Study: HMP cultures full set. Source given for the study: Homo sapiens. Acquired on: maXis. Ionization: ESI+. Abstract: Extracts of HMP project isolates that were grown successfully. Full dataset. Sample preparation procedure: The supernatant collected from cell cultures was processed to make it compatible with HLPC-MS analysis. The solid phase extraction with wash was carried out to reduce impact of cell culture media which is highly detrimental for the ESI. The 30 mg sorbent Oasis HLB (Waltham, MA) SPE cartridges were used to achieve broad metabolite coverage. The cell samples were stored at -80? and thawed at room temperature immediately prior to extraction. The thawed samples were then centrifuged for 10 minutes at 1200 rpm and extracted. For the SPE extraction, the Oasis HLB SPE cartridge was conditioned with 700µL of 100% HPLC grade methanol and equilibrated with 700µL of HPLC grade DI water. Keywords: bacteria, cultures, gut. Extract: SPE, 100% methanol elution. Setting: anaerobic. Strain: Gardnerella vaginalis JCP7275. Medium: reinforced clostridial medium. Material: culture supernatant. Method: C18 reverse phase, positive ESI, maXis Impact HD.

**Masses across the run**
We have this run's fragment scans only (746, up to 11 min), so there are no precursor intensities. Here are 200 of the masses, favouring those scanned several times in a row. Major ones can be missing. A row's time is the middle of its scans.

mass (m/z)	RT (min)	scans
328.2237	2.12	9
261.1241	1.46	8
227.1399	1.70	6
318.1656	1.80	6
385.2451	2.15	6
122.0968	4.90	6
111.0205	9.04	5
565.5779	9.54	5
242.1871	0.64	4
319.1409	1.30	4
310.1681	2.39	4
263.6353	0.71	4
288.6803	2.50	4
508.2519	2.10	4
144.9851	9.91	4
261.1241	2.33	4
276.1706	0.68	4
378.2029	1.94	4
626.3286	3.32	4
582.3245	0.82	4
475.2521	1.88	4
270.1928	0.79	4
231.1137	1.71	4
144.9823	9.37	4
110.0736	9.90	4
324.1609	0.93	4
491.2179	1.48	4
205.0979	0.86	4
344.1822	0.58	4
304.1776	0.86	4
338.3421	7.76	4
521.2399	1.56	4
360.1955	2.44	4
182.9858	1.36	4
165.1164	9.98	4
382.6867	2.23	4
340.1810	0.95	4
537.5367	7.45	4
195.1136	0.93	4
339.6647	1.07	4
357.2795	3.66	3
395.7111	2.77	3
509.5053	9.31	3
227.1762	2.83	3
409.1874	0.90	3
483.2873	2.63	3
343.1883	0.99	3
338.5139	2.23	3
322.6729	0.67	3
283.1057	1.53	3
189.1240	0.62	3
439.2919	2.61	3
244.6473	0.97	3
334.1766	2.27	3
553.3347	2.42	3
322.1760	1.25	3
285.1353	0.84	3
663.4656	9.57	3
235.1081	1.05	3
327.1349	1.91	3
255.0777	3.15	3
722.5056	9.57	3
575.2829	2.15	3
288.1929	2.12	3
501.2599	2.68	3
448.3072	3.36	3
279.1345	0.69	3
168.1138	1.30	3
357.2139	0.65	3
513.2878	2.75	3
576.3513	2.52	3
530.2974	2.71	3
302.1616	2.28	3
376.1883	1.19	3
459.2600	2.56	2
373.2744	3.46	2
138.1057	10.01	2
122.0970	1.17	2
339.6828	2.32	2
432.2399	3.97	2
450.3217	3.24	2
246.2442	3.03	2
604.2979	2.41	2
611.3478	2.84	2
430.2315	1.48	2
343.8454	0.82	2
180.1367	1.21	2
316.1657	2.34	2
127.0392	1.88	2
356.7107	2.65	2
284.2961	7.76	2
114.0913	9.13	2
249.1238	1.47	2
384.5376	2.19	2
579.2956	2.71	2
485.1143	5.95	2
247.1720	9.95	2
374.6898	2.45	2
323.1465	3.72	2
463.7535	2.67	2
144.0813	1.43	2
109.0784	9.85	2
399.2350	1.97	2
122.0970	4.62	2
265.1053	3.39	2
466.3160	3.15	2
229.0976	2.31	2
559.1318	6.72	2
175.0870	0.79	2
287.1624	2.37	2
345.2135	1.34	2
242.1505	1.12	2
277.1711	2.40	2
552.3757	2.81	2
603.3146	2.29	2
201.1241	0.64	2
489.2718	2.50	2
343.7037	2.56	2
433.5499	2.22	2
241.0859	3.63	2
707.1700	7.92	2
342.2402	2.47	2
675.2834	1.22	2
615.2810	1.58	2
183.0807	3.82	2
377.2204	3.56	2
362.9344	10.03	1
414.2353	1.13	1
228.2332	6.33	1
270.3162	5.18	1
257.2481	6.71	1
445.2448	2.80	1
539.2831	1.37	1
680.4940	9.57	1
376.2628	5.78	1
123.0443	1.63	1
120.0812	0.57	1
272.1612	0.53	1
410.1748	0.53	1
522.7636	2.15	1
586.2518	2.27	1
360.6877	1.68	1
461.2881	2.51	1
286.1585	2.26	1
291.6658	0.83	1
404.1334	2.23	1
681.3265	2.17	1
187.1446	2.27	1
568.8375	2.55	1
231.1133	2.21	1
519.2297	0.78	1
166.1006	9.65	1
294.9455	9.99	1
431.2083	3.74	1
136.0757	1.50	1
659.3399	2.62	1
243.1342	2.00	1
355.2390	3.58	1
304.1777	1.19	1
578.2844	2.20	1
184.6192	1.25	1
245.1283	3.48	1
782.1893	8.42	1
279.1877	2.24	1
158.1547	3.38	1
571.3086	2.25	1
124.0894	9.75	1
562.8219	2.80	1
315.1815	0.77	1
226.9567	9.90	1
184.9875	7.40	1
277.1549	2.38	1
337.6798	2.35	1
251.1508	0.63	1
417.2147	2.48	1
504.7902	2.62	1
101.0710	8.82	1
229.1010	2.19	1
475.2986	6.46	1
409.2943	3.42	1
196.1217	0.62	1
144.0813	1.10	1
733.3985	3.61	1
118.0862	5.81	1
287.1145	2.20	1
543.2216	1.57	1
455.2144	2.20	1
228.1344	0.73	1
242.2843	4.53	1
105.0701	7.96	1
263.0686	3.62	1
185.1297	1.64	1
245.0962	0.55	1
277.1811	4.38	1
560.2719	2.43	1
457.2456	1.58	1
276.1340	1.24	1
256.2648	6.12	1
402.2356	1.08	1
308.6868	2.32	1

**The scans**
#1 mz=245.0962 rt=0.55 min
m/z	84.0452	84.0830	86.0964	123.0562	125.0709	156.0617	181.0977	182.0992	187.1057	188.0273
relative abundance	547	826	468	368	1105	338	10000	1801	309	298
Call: Tentatively Cyclo(L-Pro-OMet), C[S+]([O-])CCC1NC(=O)C2CCCN2C1=O or a related isomer (C10H16N2O3S, [M+H]+).
Assigned peaks: 84.0452 C4H6NO+; 86.0964 C5H12N+; 125.0709 C6H9N2O+; 181.0977 C9H13N2O2+

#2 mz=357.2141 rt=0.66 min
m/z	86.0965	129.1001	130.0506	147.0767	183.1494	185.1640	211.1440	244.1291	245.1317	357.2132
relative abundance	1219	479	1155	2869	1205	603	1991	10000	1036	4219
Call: Tentatively Ile-Pro-Gln, CCC(C)C(N)C(=O)N1CCCC1C(=O)NC(CCC(N)=O)C(=O)O or a related isomer (C16H28N4O5, [M+H]+).
Assigned peaks: 86.0965 C5H12N+; 130.0506 C5H8NO3+; 147.0767 C5H11N2O3+; 183.1494 C10H19N2O+; 185.1640 C10H21N2O+; 211.1440 C11H19N2O2+; 244.1291 C10H18N3O4+; 357.2132 C16H29N4O5+ (precursor)
Structure candidates for C16H28N4O5 [M+H]+, most likely first: 26% Ile-Pro-Gln, CCC(C)C(N)C(=O)N1CCCC1C(=O)NC(CCC(N)=O)C(=O)O; 15% Leu-Pro-Gln, CC(C)CC(N)C(=O)N1CCCC1C(=O)NC(CCC(N)=O)C(=O)O; 59% something else

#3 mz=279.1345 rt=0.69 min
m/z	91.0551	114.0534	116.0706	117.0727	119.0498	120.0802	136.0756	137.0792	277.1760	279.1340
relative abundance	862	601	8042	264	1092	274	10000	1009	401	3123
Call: Level 2: tyrosyl-proline | C14H18N2O4 | [M+H]+ | NC(Cc1ccc(O)cc1)C(=O)N1CCCC1C(=O)O.
Assigned peaks: 91.0551 C7H7+ benzyl/tropylium; 116.0706 C5H10NO2+ (*N1CCCC1C(=O)O); 119.0498 C8H7O+; 120.0802 C8H10N+ phenylalanine immonium; 136.0756 C8H10NO+ tyrosine immonium; 279.1340 C14H19N2O4+ (precursor)

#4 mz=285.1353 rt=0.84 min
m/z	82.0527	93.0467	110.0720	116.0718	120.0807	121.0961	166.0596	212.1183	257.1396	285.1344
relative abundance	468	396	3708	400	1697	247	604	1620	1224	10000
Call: Tentatively CYCLO(-HIS-PHE), O=C1NC(Cc2cnc[nH]2)C(=O)NC1Cc1ccccc1 or a related isomer (C15H16N4O2, [M+H]+).
Assigned peaks: 110.0720 C5H8N3+; 116.0718 C5H10NO2+; 120.0807 C8H10N+; 212.1183 C13H14N3+; 257.1396 C14H17N4O+; 285.1344 C15H17N4O2+ (precursor)

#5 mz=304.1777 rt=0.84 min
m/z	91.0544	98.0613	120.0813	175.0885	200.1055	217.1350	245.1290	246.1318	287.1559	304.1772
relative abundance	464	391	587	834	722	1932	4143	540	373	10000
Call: Likely N=C(N)NCCCC1NC(=O)C(Cc2ccccc2)NC1=O or a close isomer (C15H21N5O2, [M+H]+).
Assigned peaks: 91.0544 C7H7+; 98.0613 C5H8NO+; 120.0813 C8H10N+; 200.1055 C11H12N4+•; 217.1350 C13H17N2O+; 245.1290 C14H17N2O2+; 304.1772 C15H22N5O2+ (precursor)

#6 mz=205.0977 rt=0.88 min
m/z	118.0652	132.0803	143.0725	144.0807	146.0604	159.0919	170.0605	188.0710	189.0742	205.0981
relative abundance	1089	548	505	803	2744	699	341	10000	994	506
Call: Putatively Tryptophan (C11H12N2O2, [M+H]+): NC(Cc1c[nH]c2ccccc12)C(=O)O Ambiguous: O=C(O)CNCc1c[nH]c2ccccc12 fits too.
Assigned peaks: 118.0652 C8H8N+; 132.0803 C9H10N+; 144.0807 C10H10N+; 146.0604 C9H8NO+; 159.0919 C10H11N2+; 170.0605 C11H8NO+; 188.0710 C11H10NO2+; 205.0981 C11H13N2O2+ (precursor)

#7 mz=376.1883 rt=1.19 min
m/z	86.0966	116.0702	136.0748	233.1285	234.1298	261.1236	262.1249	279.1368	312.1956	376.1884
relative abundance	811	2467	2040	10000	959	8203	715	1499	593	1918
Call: Likely Pro-Tyr-Pro, O=C(NC(Cc1ccc(O)cc1)C(=O)N1CCCC1C(=O)O)C1CCCN1 or a close isomer (C19H25N3O5, [M+H]+).
Assigned peaks: 86.0966 C5H12N+; 116.0702 C5H10NO2+; 136.0748 C8H10NO+; 233.1285 C13H17N2O2+; 261.1236 C14H17N2O3+; 279.1368 C17H17N3O+•; 376.1884 C19H26N3O5+ (precursor)

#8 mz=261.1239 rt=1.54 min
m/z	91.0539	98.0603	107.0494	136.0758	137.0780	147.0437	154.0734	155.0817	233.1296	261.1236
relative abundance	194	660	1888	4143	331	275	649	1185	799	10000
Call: Formula C14H16N2O3, ion [M+H]+. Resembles cyclo(tyrosyl-prolyl) (O=C1C(Cc2ccc(O)cc2)N=C(O)C2CCCN12) but not peak for peak; possibly an isomer.
Assigned peaks: 91.0539 C7H7+; 98.0603 C5H8NO+; 107.0494 C7H7O+; 136.0758 C8H10NO+; 147.0437 C9H7O2+; 154.0734 C7H10N2O2+•; 155.0817 C7H11N2O2+; 233.1296 C13H17N2O2+; 261.1236 C14H17N2O3+ (precursor)

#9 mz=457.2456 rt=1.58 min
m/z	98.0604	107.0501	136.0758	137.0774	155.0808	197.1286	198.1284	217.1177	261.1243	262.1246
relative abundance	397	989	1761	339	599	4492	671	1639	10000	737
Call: Tentatively Mabetailiamide, CC(C)C1NC(=O)C2CCCN2C(=O)C(Cc2ccc(O)cc2)NC(=O)C2CCCN2C1=O or a related isomer (C24H32N4O5, [M+H]+). Likely class: Carboxylic acids and derivatives.
Assigned peaks: 107.0501 C7H7O+; 136.0758 C8H10NO+; 155.0808 C7H11N2O2+; 197.1286 C10H17N2O2+; 198.1284 C14H16N+; 217.1177 C9H17N2O4+; 261.1243 C14H17N2O3+; 262.1246 C18H16NO+

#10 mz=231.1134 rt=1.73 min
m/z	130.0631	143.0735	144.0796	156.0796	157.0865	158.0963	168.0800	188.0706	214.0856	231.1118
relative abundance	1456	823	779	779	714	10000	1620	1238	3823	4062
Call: Putatively Tetrahydroharman-3-carboxylic acid (C13H14N2O2, [M+H]+): CC1NC(C(=O)O)Cc2c1[nH]c1ccccc21.
Assigned peaks: 158.0963 C11H12N+; 168.0800 C12H10N+; 188.0706 C11H10NO2+; 214.0856 C13H12NO2+; 231.1118 C13H15N2O2+ (precursor)

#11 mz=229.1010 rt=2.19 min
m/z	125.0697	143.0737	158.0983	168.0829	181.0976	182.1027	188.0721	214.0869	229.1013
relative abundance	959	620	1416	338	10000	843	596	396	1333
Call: Tentatively cyclo(methionylpropyl), CSCCC1NC(=O)C2CCCN2C1=O or a related isomer (C10H16N2O2S, [M+H]+).
Assigned peaks: 181.0976 C9H13N2O2+; 229.1013 C10H17N2O2S+ (precursor)

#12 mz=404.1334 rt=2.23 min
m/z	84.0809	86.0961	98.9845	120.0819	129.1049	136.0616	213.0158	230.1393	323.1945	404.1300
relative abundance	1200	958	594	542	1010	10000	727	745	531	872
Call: Tentatively B-Factor, CCCCOP(=O)(O)OC1C(CO)OC(n2cnc3c(N)ncnc32)C1O or a related isomer (C14H22N5O7P, [M+H]+). Likely class: Purine nucleotides.
Assigned peaks: 84.0809 C5H10N+; 86.0961 C5H12N+; 120.0819 C8H10N+; 404.1300 C14H23N5O7P+ (precursor)
Structure candidates for C14H22N5O7P [M+H]+, most likely first: 22% B-Factor, CCCCOP(=O)(O)OC1C(CO)OC(n2cnc3c(N)ncnc32)C1O; 8% CCCCOC1C(OP(=O)(O)O)C(CO)OC1n1cnc2c(N)ncnc21 (in silico); 70% something else

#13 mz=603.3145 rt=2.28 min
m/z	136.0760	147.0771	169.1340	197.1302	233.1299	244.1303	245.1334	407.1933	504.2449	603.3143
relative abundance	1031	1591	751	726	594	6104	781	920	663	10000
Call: Likely CC(C)C(N)C(=O)N1CCCC1C(=O)NC(Cc1ccc(O)cc1)C(=O)N1CCCC1C(=O)NC(CCC(N)=O)C(=O)O or a close isomer (C29H42N6O8, [M+H]+). Likely class: Polypeptides.
Assigned peaks: 136.0760 C8H10NO+; 147.0771 C5H11N2O3+; 169.1340 C9H17N2O+; 197.1302 C10H17N2O2+; 233.1299 C13H17N2O2+; 244.1303 C10H18N3O4+; 407.1933 C19H27N4O6+; 504.2449 C24H34N5O7+; 603.3143 C29H43N6O8+ (precursor)

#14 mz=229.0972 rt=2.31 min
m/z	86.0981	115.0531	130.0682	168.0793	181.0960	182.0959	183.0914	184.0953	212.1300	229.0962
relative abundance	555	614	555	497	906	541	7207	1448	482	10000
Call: Tentatively CC1=NC(C(=O)O)Cc2c1[nH]c1ccccc21 (C13H12N2O2, [M+H]+). This scan alone may not settle the call.
Assigned peaks: 115.0531 C9H7+; 183.0914 C12H11N2+; 229.0962 C13H13N2O2+ (precursor)
Structure candidates for C13H12N2O2 [M+H]+, most likely first: 67% CC1=NC(C(=O)O)Cc2c1[nH]c1ccccc21; 33% something else

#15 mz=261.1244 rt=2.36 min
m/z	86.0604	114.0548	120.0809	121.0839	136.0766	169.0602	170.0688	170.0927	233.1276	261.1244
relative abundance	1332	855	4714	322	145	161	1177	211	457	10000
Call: C14H16N2O3, [M+H]+: cyclo(Phe-4-Hyp) or an isomer (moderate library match). O=C1NC(Cc2ccccc2)C(=O)N2CC(O)CC12.
Assigned peaks: 114.0548 C5H8NO2+; 120.0809 C8H10N+; 170.0688 C7H10N2O3+•; 233.1276 C13H17N2O2+; 261.1244 C14H17N2O3+ (precursor)

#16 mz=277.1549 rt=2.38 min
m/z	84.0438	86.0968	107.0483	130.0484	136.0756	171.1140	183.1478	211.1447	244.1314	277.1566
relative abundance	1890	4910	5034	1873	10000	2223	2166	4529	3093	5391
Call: Tentatively Cyclo(Tyr-Leu), CC(C)CC1NC(=O)C(Cc2ccc(O)cc2)NC1=O or a related isomer (C15H20N2O3, [M+H]+).
Assigned peaks: 84.0438 C4H6NO+; 86.0968 C5H12N+; 107.0483 C7H7O+; 136.0756 C8H10NO+; 171.1140 C8H15N2O2+; 211.1447 C11H19N2O2+; 277.1566 C15H21N2O3+ (precursor)
Structure candidates for C15H20N2O3 [M+H]+, most likely first: 42% Cyclo(Tyr-Leu), CC(C)CC1NC(=O)C(Cc2ccc(O)cc2)NC1=O; 11% CCC(C)C1NC(=O)C(Cc2ccc(O)cc2)NC1=O; 47% something else

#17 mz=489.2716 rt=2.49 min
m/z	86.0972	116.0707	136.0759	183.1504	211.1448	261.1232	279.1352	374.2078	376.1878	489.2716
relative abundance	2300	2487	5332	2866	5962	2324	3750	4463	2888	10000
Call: Tentatively CC(C)CC(N)C(=O)N1CCCC1C(=O)NC(Cc1ccc(O)cc1)C(=O)N1CCCC1C(=O)O or a related isomer (C25H36N4O6, [M+H]+).
Assigned peaks: 86.0972 C5H12N+; 116.0707 C5H10NO2+; 136.0759 C8H10NO+; 183.1504 C10H19N2O+; 211.1448 C11H19N2O2+; 261.1232 C14H17N2O3+; 279.1352 C14H19N2O4+; 374.2078 C20H28N3O4+; 376.1878 C19H26N3O5+; 489.2716 C25H37N4O6+ (precursor)
Structure candidates for C25H36N4O6 [M+H]+, most likely first: 34% CC(C)CC(N)C(=O)N1CCCC1C(=O)NC(Cc1ccc(O)cc1)C(=O)N1CCCC1C(=O)O; 6% CCC(C)C(N)C(=O)N1CCCC1C(=O)NC(Cc1ccc(O)cc1)C(=O)N1CCCC1C(=O)O (in silico); 60% something else

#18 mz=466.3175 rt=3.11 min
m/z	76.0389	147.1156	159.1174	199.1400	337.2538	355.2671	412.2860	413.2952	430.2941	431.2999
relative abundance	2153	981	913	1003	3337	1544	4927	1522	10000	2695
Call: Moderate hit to glycohyocholic acid, CC(CCC(=O)NCC(=O)O)C1CCC2C3C(O)C(O)C4CC(O)CCC4(C)C3CCC12C; C26H43NO6 as [M+H]+. The formula is firmer than the structure. The isomer glycocholic acid (CC(CCC(=O)NCC(=O)O)C1CCC2C3C(O)CC4CC(O)CCC4(C)C3CC(O)C12C) fits about as well.
Assigned peaks: 76.0389 C2H6NO2+; 337.2538 C24H33O+; 412.2860 C26H38NO3+; 430.2941 C26H40NO4+

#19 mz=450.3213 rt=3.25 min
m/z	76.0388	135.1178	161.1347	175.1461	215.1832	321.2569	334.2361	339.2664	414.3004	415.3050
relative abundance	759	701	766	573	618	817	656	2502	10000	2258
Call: Glycoursodeoxycholic acid, CC(CCC(=O)NCC(=O)O)C1CCC2C3C(O)CC4CC(O)CCC4(C)C3CCC12C or a close isomer (C26H43NO5, [M+H]+).
Assigned peaks: 76.0388 C2H6NO2+; 135.1178 C10H15+; 321.2569 C24H33+; 334.2361 C20H32NO3+; 339.2664 C24H35O+; 414.3004 C26H40NO3+

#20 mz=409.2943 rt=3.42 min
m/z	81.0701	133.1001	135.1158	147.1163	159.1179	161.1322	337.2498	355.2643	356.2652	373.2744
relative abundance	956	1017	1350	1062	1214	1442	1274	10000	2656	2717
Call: Likely Muricholic acid, CC(CCC(=O)O)C1CCC2C3C(O)C(O)C4CC(O)CCC4(C)C3CCC12C or a close isomer (C24H40O5, [M+H]+).
Assigned peaks: 81.0701 C6H9+; 133.1001 C10H13+; 135.1158 C10H15+; 147.1163 C11H15+; 159.1179 C12H15+; 161.1322 C12H17+; 355.2643 C24H35O2+; 373.2744 C24H37O3+
Structure candidates for C24H40O5 [M+H]+, most likely first: 27% Muricholic acid, CC(CCC(=O)O)C1CCC2C3C(O)C(O)C4CC(O)CCC4(C)C3CCC12C; 11% 3alpha,11beta,12beta-Trihydroxy-5beta-cholan-24-oic Acid, CC(CCC(=O)O)C1CCC2C3CCC4CC(O)CCC4(C)C3C(O)C(O)C12C; 10% 3beta,5alpha,6beta-Trihydroxycholan-24-oic Acid, CC(CCC(=O)O)C1CCC2C3CC(O)C4(O)CC(O)CCC4(C)C3CCC12C; 7% 3a,4b,7a-trihydroxy-5b-cholanoic acid, CC(CCC(=O)O)C1CCC2C3C(O)CC4C(O)C(O)CCC4(C)C3CCC12C; 5% CC(CCC(=O)O)C1CCC2C3C(CCCC(O)CC(C)(O)C3C=O)CCC12C; 40% something else

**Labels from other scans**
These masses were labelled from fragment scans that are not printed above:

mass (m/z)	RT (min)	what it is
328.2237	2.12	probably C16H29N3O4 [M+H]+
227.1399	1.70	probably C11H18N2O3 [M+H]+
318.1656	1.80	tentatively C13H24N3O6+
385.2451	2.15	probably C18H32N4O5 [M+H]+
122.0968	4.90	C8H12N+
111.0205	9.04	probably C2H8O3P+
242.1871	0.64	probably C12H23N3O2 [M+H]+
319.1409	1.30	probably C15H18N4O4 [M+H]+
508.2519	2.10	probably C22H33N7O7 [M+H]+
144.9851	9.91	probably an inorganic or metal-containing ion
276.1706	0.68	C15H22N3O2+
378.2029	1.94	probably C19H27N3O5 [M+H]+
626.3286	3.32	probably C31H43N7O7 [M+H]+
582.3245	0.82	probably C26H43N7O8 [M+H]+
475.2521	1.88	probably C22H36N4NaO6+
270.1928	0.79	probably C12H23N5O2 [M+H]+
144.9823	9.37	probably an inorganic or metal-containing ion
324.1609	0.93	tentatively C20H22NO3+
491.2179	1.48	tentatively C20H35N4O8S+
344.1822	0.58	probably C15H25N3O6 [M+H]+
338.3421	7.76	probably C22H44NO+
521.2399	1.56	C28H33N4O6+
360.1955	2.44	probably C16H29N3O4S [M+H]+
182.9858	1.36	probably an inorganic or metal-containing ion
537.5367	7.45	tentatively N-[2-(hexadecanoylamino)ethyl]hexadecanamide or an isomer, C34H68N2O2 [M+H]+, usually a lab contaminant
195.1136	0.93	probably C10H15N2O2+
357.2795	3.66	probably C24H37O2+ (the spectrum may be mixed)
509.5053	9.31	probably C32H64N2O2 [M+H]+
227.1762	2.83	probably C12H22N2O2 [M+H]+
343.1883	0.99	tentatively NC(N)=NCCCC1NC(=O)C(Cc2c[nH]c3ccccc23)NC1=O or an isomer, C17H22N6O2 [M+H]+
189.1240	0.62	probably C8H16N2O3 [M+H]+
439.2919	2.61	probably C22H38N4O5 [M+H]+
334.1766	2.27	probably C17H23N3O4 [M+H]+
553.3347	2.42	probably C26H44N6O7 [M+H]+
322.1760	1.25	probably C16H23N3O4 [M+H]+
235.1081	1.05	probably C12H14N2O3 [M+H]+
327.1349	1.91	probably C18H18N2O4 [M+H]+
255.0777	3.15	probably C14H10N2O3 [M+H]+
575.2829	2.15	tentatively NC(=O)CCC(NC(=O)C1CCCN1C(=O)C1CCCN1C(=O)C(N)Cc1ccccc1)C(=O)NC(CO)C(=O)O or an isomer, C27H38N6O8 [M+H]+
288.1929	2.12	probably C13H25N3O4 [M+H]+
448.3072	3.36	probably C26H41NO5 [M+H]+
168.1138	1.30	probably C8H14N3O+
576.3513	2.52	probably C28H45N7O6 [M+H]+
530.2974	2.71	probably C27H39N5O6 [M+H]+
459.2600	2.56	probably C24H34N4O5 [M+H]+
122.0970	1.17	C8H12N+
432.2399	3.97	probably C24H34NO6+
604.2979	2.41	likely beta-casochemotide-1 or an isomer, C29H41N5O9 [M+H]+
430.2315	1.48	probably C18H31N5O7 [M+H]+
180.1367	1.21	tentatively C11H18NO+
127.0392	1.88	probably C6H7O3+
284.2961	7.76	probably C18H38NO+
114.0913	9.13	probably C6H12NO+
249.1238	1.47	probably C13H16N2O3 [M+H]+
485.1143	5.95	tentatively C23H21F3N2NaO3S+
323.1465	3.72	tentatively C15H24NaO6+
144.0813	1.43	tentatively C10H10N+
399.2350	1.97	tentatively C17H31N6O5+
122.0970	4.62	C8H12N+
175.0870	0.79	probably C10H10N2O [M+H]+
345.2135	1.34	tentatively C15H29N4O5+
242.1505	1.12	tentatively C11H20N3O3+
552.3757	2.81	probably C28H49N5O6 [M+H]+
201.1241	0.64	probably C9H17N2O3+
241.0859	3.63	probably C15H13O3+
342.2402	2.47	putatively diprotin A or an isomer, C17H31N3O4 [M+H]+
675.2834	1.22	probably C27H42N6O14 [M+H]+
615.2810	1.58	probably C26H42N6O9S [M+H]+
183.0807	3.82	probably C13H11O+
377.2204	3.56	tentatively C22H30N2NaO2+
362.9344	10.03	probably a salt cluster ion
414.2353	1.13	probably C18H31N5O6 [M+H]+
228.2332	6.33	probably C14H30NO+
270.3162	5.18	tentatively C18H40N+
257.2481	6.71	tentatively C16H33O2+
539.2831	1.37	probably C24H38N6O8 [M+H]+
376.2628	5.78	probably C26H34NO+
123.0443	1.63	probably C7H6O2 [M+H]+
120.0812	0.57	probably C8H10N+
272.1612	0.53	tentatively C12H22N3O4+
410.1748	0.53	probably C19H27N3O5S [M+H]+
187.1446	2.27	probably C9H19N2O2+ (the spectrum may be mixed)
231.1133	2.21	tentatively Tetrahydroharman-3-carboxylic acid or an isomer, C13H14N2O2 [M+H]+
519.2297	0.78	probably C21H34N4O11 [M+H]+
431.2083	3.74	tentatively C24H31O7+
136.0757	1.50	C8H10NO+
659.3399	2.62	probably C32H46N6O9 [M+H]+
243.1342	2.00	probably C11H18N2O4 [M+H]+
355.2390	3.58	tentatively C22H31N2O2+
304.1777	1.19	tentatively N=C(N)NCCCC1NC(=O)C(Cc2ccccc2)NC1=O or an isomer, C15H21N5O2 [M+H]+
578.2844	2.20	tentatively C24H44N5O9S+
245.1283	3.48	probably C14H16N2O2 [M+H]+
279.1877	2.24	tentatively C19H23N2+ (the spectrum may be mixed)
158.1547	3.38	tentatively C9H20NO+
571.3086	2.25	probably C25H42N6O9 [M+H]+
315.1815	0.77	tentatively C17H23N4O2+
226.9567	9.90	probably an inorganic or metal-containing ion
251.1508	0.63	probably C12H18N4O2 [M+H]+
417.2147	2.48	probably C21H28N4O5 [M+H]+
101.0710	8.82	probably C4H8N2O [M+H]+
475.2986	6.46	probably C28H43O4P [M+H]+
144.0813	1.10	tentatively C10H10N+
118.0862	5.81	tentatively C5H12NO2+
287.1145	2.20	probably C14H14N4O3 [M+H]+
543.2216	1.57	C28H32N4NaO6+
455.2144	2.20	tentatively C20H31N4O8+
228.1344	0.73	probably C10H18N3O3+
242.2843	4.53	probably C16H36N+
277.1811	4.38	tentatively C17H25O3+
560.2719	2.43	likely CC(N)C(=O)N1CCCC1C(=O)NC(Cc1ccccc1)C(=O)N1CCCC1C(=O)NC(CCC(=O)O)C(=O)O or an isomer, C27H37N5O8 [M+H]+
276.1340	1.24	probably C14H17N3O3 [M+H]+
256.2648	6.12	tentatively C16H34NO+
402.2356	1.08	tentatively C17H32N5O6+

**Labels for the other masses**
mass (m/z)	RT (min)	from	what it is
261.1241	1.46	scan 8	tentatively cyclo(tyrosyl-prolyl) or an isomer, C14H16N2O3 [M+H]+
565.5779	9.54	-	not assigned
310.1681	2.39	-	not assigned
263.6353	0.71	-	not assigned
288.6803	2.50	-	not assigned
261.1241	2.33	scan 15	tentatively cyclo(Phe-4-Hyp) or an isomer, C14H16N2O3 [M+H]+
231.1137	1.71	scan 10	putatively Tetrahydroharman-3-carboxylic acid, C13H14N2O2 [M+H]+
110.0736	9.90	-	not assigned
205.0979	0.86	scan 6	putatively Tryptophan or an isomer, C11H12N2O2 [M+H]+
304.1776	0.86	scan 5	likely N=C(N)NCCCC1NC(=O)C(Cc2ccccc2)NC1=O or an isomer, C15H21N5O2 [M+H]+
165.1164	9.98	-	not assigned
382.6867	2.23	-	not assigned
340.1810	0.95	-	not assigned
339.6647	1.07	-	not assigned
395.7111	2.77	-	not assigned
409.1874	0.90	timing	probably [2M+H]+ of the molecule that gives 205.0979 (putatively Tryptophan or an isomer)
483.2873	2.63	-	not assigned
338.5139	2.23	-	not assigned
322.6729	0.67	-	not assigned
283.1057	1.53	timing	probably [M+Na]+ of the molecule that gives 261.1241 (tentatively cyclo(tyrosyl-prolyl) or an isomer)
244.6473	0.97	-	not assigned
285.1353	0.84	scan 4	tentatively CYCLO(-HIS-PHE) or an isomer, C15H16N4O2 [M+H]+
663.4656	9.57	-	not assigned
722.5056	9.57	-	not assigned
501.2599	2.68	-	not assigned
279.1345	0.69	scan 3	putatively tyrosyl-proline, C14H18N2O4 [M+H]+
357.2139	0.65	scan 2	tentatively Ile-Pro-Gln or an isomer, C16H28N4O5 [M+H]+
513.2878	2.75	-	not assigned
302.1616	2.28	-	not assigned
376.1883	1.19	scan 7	likely Pro-Tyr-Pro or an isomer, C19H25N3O5 [M+H]+
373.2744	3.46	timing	probably [M+H-2H2O]+ of the molecule that gives 409.2943 (likely Muricholic acid or an isomer)
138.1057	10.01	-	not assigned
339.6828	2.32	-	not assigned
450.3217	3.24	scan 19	Glycoursodeoxycholic acid or an isomer, C26H43NO5 [M+H]+
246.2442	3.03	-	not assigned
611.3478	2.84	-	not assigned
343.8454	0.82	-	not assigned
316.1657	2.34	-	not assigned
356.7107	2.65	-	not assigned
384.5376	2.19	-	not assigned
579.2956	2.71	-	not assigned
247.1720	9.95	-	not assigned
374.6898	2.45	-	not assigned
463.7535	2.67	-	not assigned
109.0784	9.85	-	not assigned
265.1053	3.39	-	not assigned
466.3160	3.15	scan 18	tentatively glycohyocholic acid or an isomer, C26H43NO6 [M+H]+
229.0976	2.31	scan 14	tentatively CC1=NC(C(=O)O)Cc2c1[nH]c1ccccc21, C13H12N2O2 [M+H]+
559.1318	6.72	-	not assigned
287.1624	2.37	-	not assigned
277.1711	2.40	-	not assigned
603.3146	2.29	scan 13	likely CC(C)C(N)C(=O)N1CCCC1C(=O)NC(Cc1ccc(O)cc1)C(=O)N1CCCC1C(=O)NC(CCC(N)=O)C(=O)O or an isomer, C29H42N6O8 [M+H]+
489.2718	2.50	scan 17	tentatively CC(C)CC(N)C(=O)N1CCCC1C(=O)NC(Cc1ccc(O)cc1)C(=O)N1CCCC1C(=O)O or an isomer, C25H36N4O6 [M+H]+
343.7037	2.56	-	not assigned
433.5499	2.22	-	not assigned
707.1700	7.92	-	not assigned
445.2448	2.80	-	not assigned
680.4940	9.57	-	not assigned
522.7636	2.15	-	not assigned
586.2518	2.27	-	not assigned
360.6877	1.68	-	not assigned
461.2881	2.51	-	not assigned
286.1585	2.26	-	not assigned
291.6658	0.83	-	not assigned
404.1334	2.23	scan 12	tentatively B-Factor or an isomer, C14H22N5O7P [M+H]+
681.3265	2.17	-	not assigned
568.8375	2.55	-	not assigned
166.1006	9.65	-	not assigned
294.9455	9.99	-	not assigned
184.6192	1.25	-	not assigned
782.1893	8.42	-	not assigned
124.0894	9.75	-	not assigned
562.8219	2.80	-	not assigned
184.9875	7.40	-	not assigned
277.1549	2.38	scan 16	tentatively Cyclo(Tyr-Leu) or an isomer, C15H20N2O3 [M+H]+
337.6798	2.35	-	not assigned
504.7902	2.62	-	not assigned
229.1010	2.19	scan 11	tentatively cyclo(methionylpropyl) or an isomer, C10H16N2O2S [M+H]+
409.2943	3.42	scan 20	likely Muricholic acid or an isomer, C24H40O5 [M+H]+
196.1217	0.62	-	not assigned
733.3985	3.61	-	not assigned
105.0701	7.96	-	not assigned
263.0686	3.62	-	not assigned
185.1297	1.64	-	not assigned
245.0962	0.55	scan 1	tentatively Cyclo(L-Pro-OMet) or an isomer, C10H16N2O3S [M+H]+
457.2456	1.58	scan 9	tentatively Mabetailiamide or an isomer, C24H32N4O5 [M+H]+
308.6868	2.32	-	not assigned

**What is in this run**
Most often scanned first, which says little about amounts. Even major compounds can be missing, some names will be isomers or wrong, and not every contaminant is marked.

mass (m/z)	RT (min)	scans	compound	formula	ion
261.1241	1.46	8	tentatively cyclo(tyrosyl-prolyl) or an isomer	C14H16N2O3	[M+H]+
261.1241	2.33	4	tentatively cyclo(Phe-4-Hyp) or an isomer	C14H16N2O3	[M+H]+
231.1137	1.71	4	putatively Tetrahydroharman-3-carboxylic acid	C13H14N2O2	[M+H]+
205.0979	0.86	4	putatively Tryptophan or an isomer	C11H12N2O2	[M+H]+
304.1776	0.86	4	likely N=C(N)NCCCC1NC(=O)C(Cc2ccccc2)NC1=O or an isomer	C15H21N5O2	[M+H]+
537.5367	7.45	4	tentatively N-[2-(hexadecanoylamino)ethyl]hexadecanamide or an isomer, usually a lab contaminant	C34H68N2O2	[M+H]+
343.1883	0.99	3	tentatively NC(N)=NCCCC1NC(=O)C(Cc2c[nH]c3ccccc23)NC1=O or an isomer	C17H22N6O2	[M+H]+
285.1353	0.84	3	tentatively CYCLO(-HIS-PHE) or an isomer	C15H16N4O2	[M+H]+
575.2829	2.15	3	tentatively NC(=O)CCC(NC(=O)C1CCCN1C(=O)C1CCCN1C(=O)C(N)Cc1ccccc1)C(=O)NC(CO)C(=O)O or an isomer	C27H38N6O8	[M+H]+
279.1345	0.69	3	putatively tyrosyl-proline	C14H18N2O4	[M+H]+
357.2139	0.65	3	tentatively Ile-Pro-Gln or an isomer	C16H28N4O5	[M+H]+
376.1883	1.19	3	likely Pro-Tyr-Pro or an isomer	C19H25N3O5	[M+H]+
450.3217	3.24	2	Glycoursodeoxycholic acid or an isomer	C26H43NO5	[M+H]+
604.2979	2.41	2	likely beta-casochemotide-1 or an isomer	C29H41N5O9	[M+H]+
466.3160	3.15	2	tentatively glycohyocholic acid or an isomer	C26H43NO6	[M+H]+
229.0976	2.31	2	tentatively CC1=NC(C(=O)O)Cc2c1[nH]c1ccccc21	C13H12N2O2	[M+H]+
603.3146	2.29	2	likely CC(C)C(N)C(=O)N1CCCC1C(=O)NC(Cc1ccc(O)cc1)C(=O)N1CCCC1C(=O)NC(CCC(N)=O)C(=O)O or an isomer	C29H42N6O8	[M+H]+
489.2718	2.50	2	tentatively CC(C)CC(N)C(=O)N1CCCC1C(=O)NC(Cc1ccc(O)cc1)C(=O)N1CCCC1C(=O)O or an isomer	C25H36N4O6	[M+H]+
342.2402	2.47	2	putatively diprotin A or an isomer	C17H31N3O4	[M+H]+
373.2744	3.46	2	likely Muricholic acid or an isomer	C24H40O5	probably [M+H-2H2O]+
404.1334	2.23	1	tentatively B-Factor or an isomer	C14H22N5O7P	[M+H]+
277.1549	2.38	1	tentatively Cyclo(Tyr-Leu) or an isomer	C15H20N2O3	[M+H]+
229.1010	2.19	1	tentatively cyclo(methionylpropyl) or an isomer	C10H16N2O2S	[M+H]+
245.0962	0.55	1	tentatively Cyclo(L-Pro-OMet) or an isomer	C10H16N2O3S	[M+H]+
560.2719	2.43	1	likely CC(N)C(=O)N1CCCC1C(=O)NC(Cc1ccccc1)C(=O)N1CCCC1C(=O)NC(CCC(=O)O)C(=O)O or an isomer	C27H37N5O8	[M+H]+
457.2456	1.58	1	tentatively Mabetailiamide or an isomer	C24H32N4O5	[M+H]+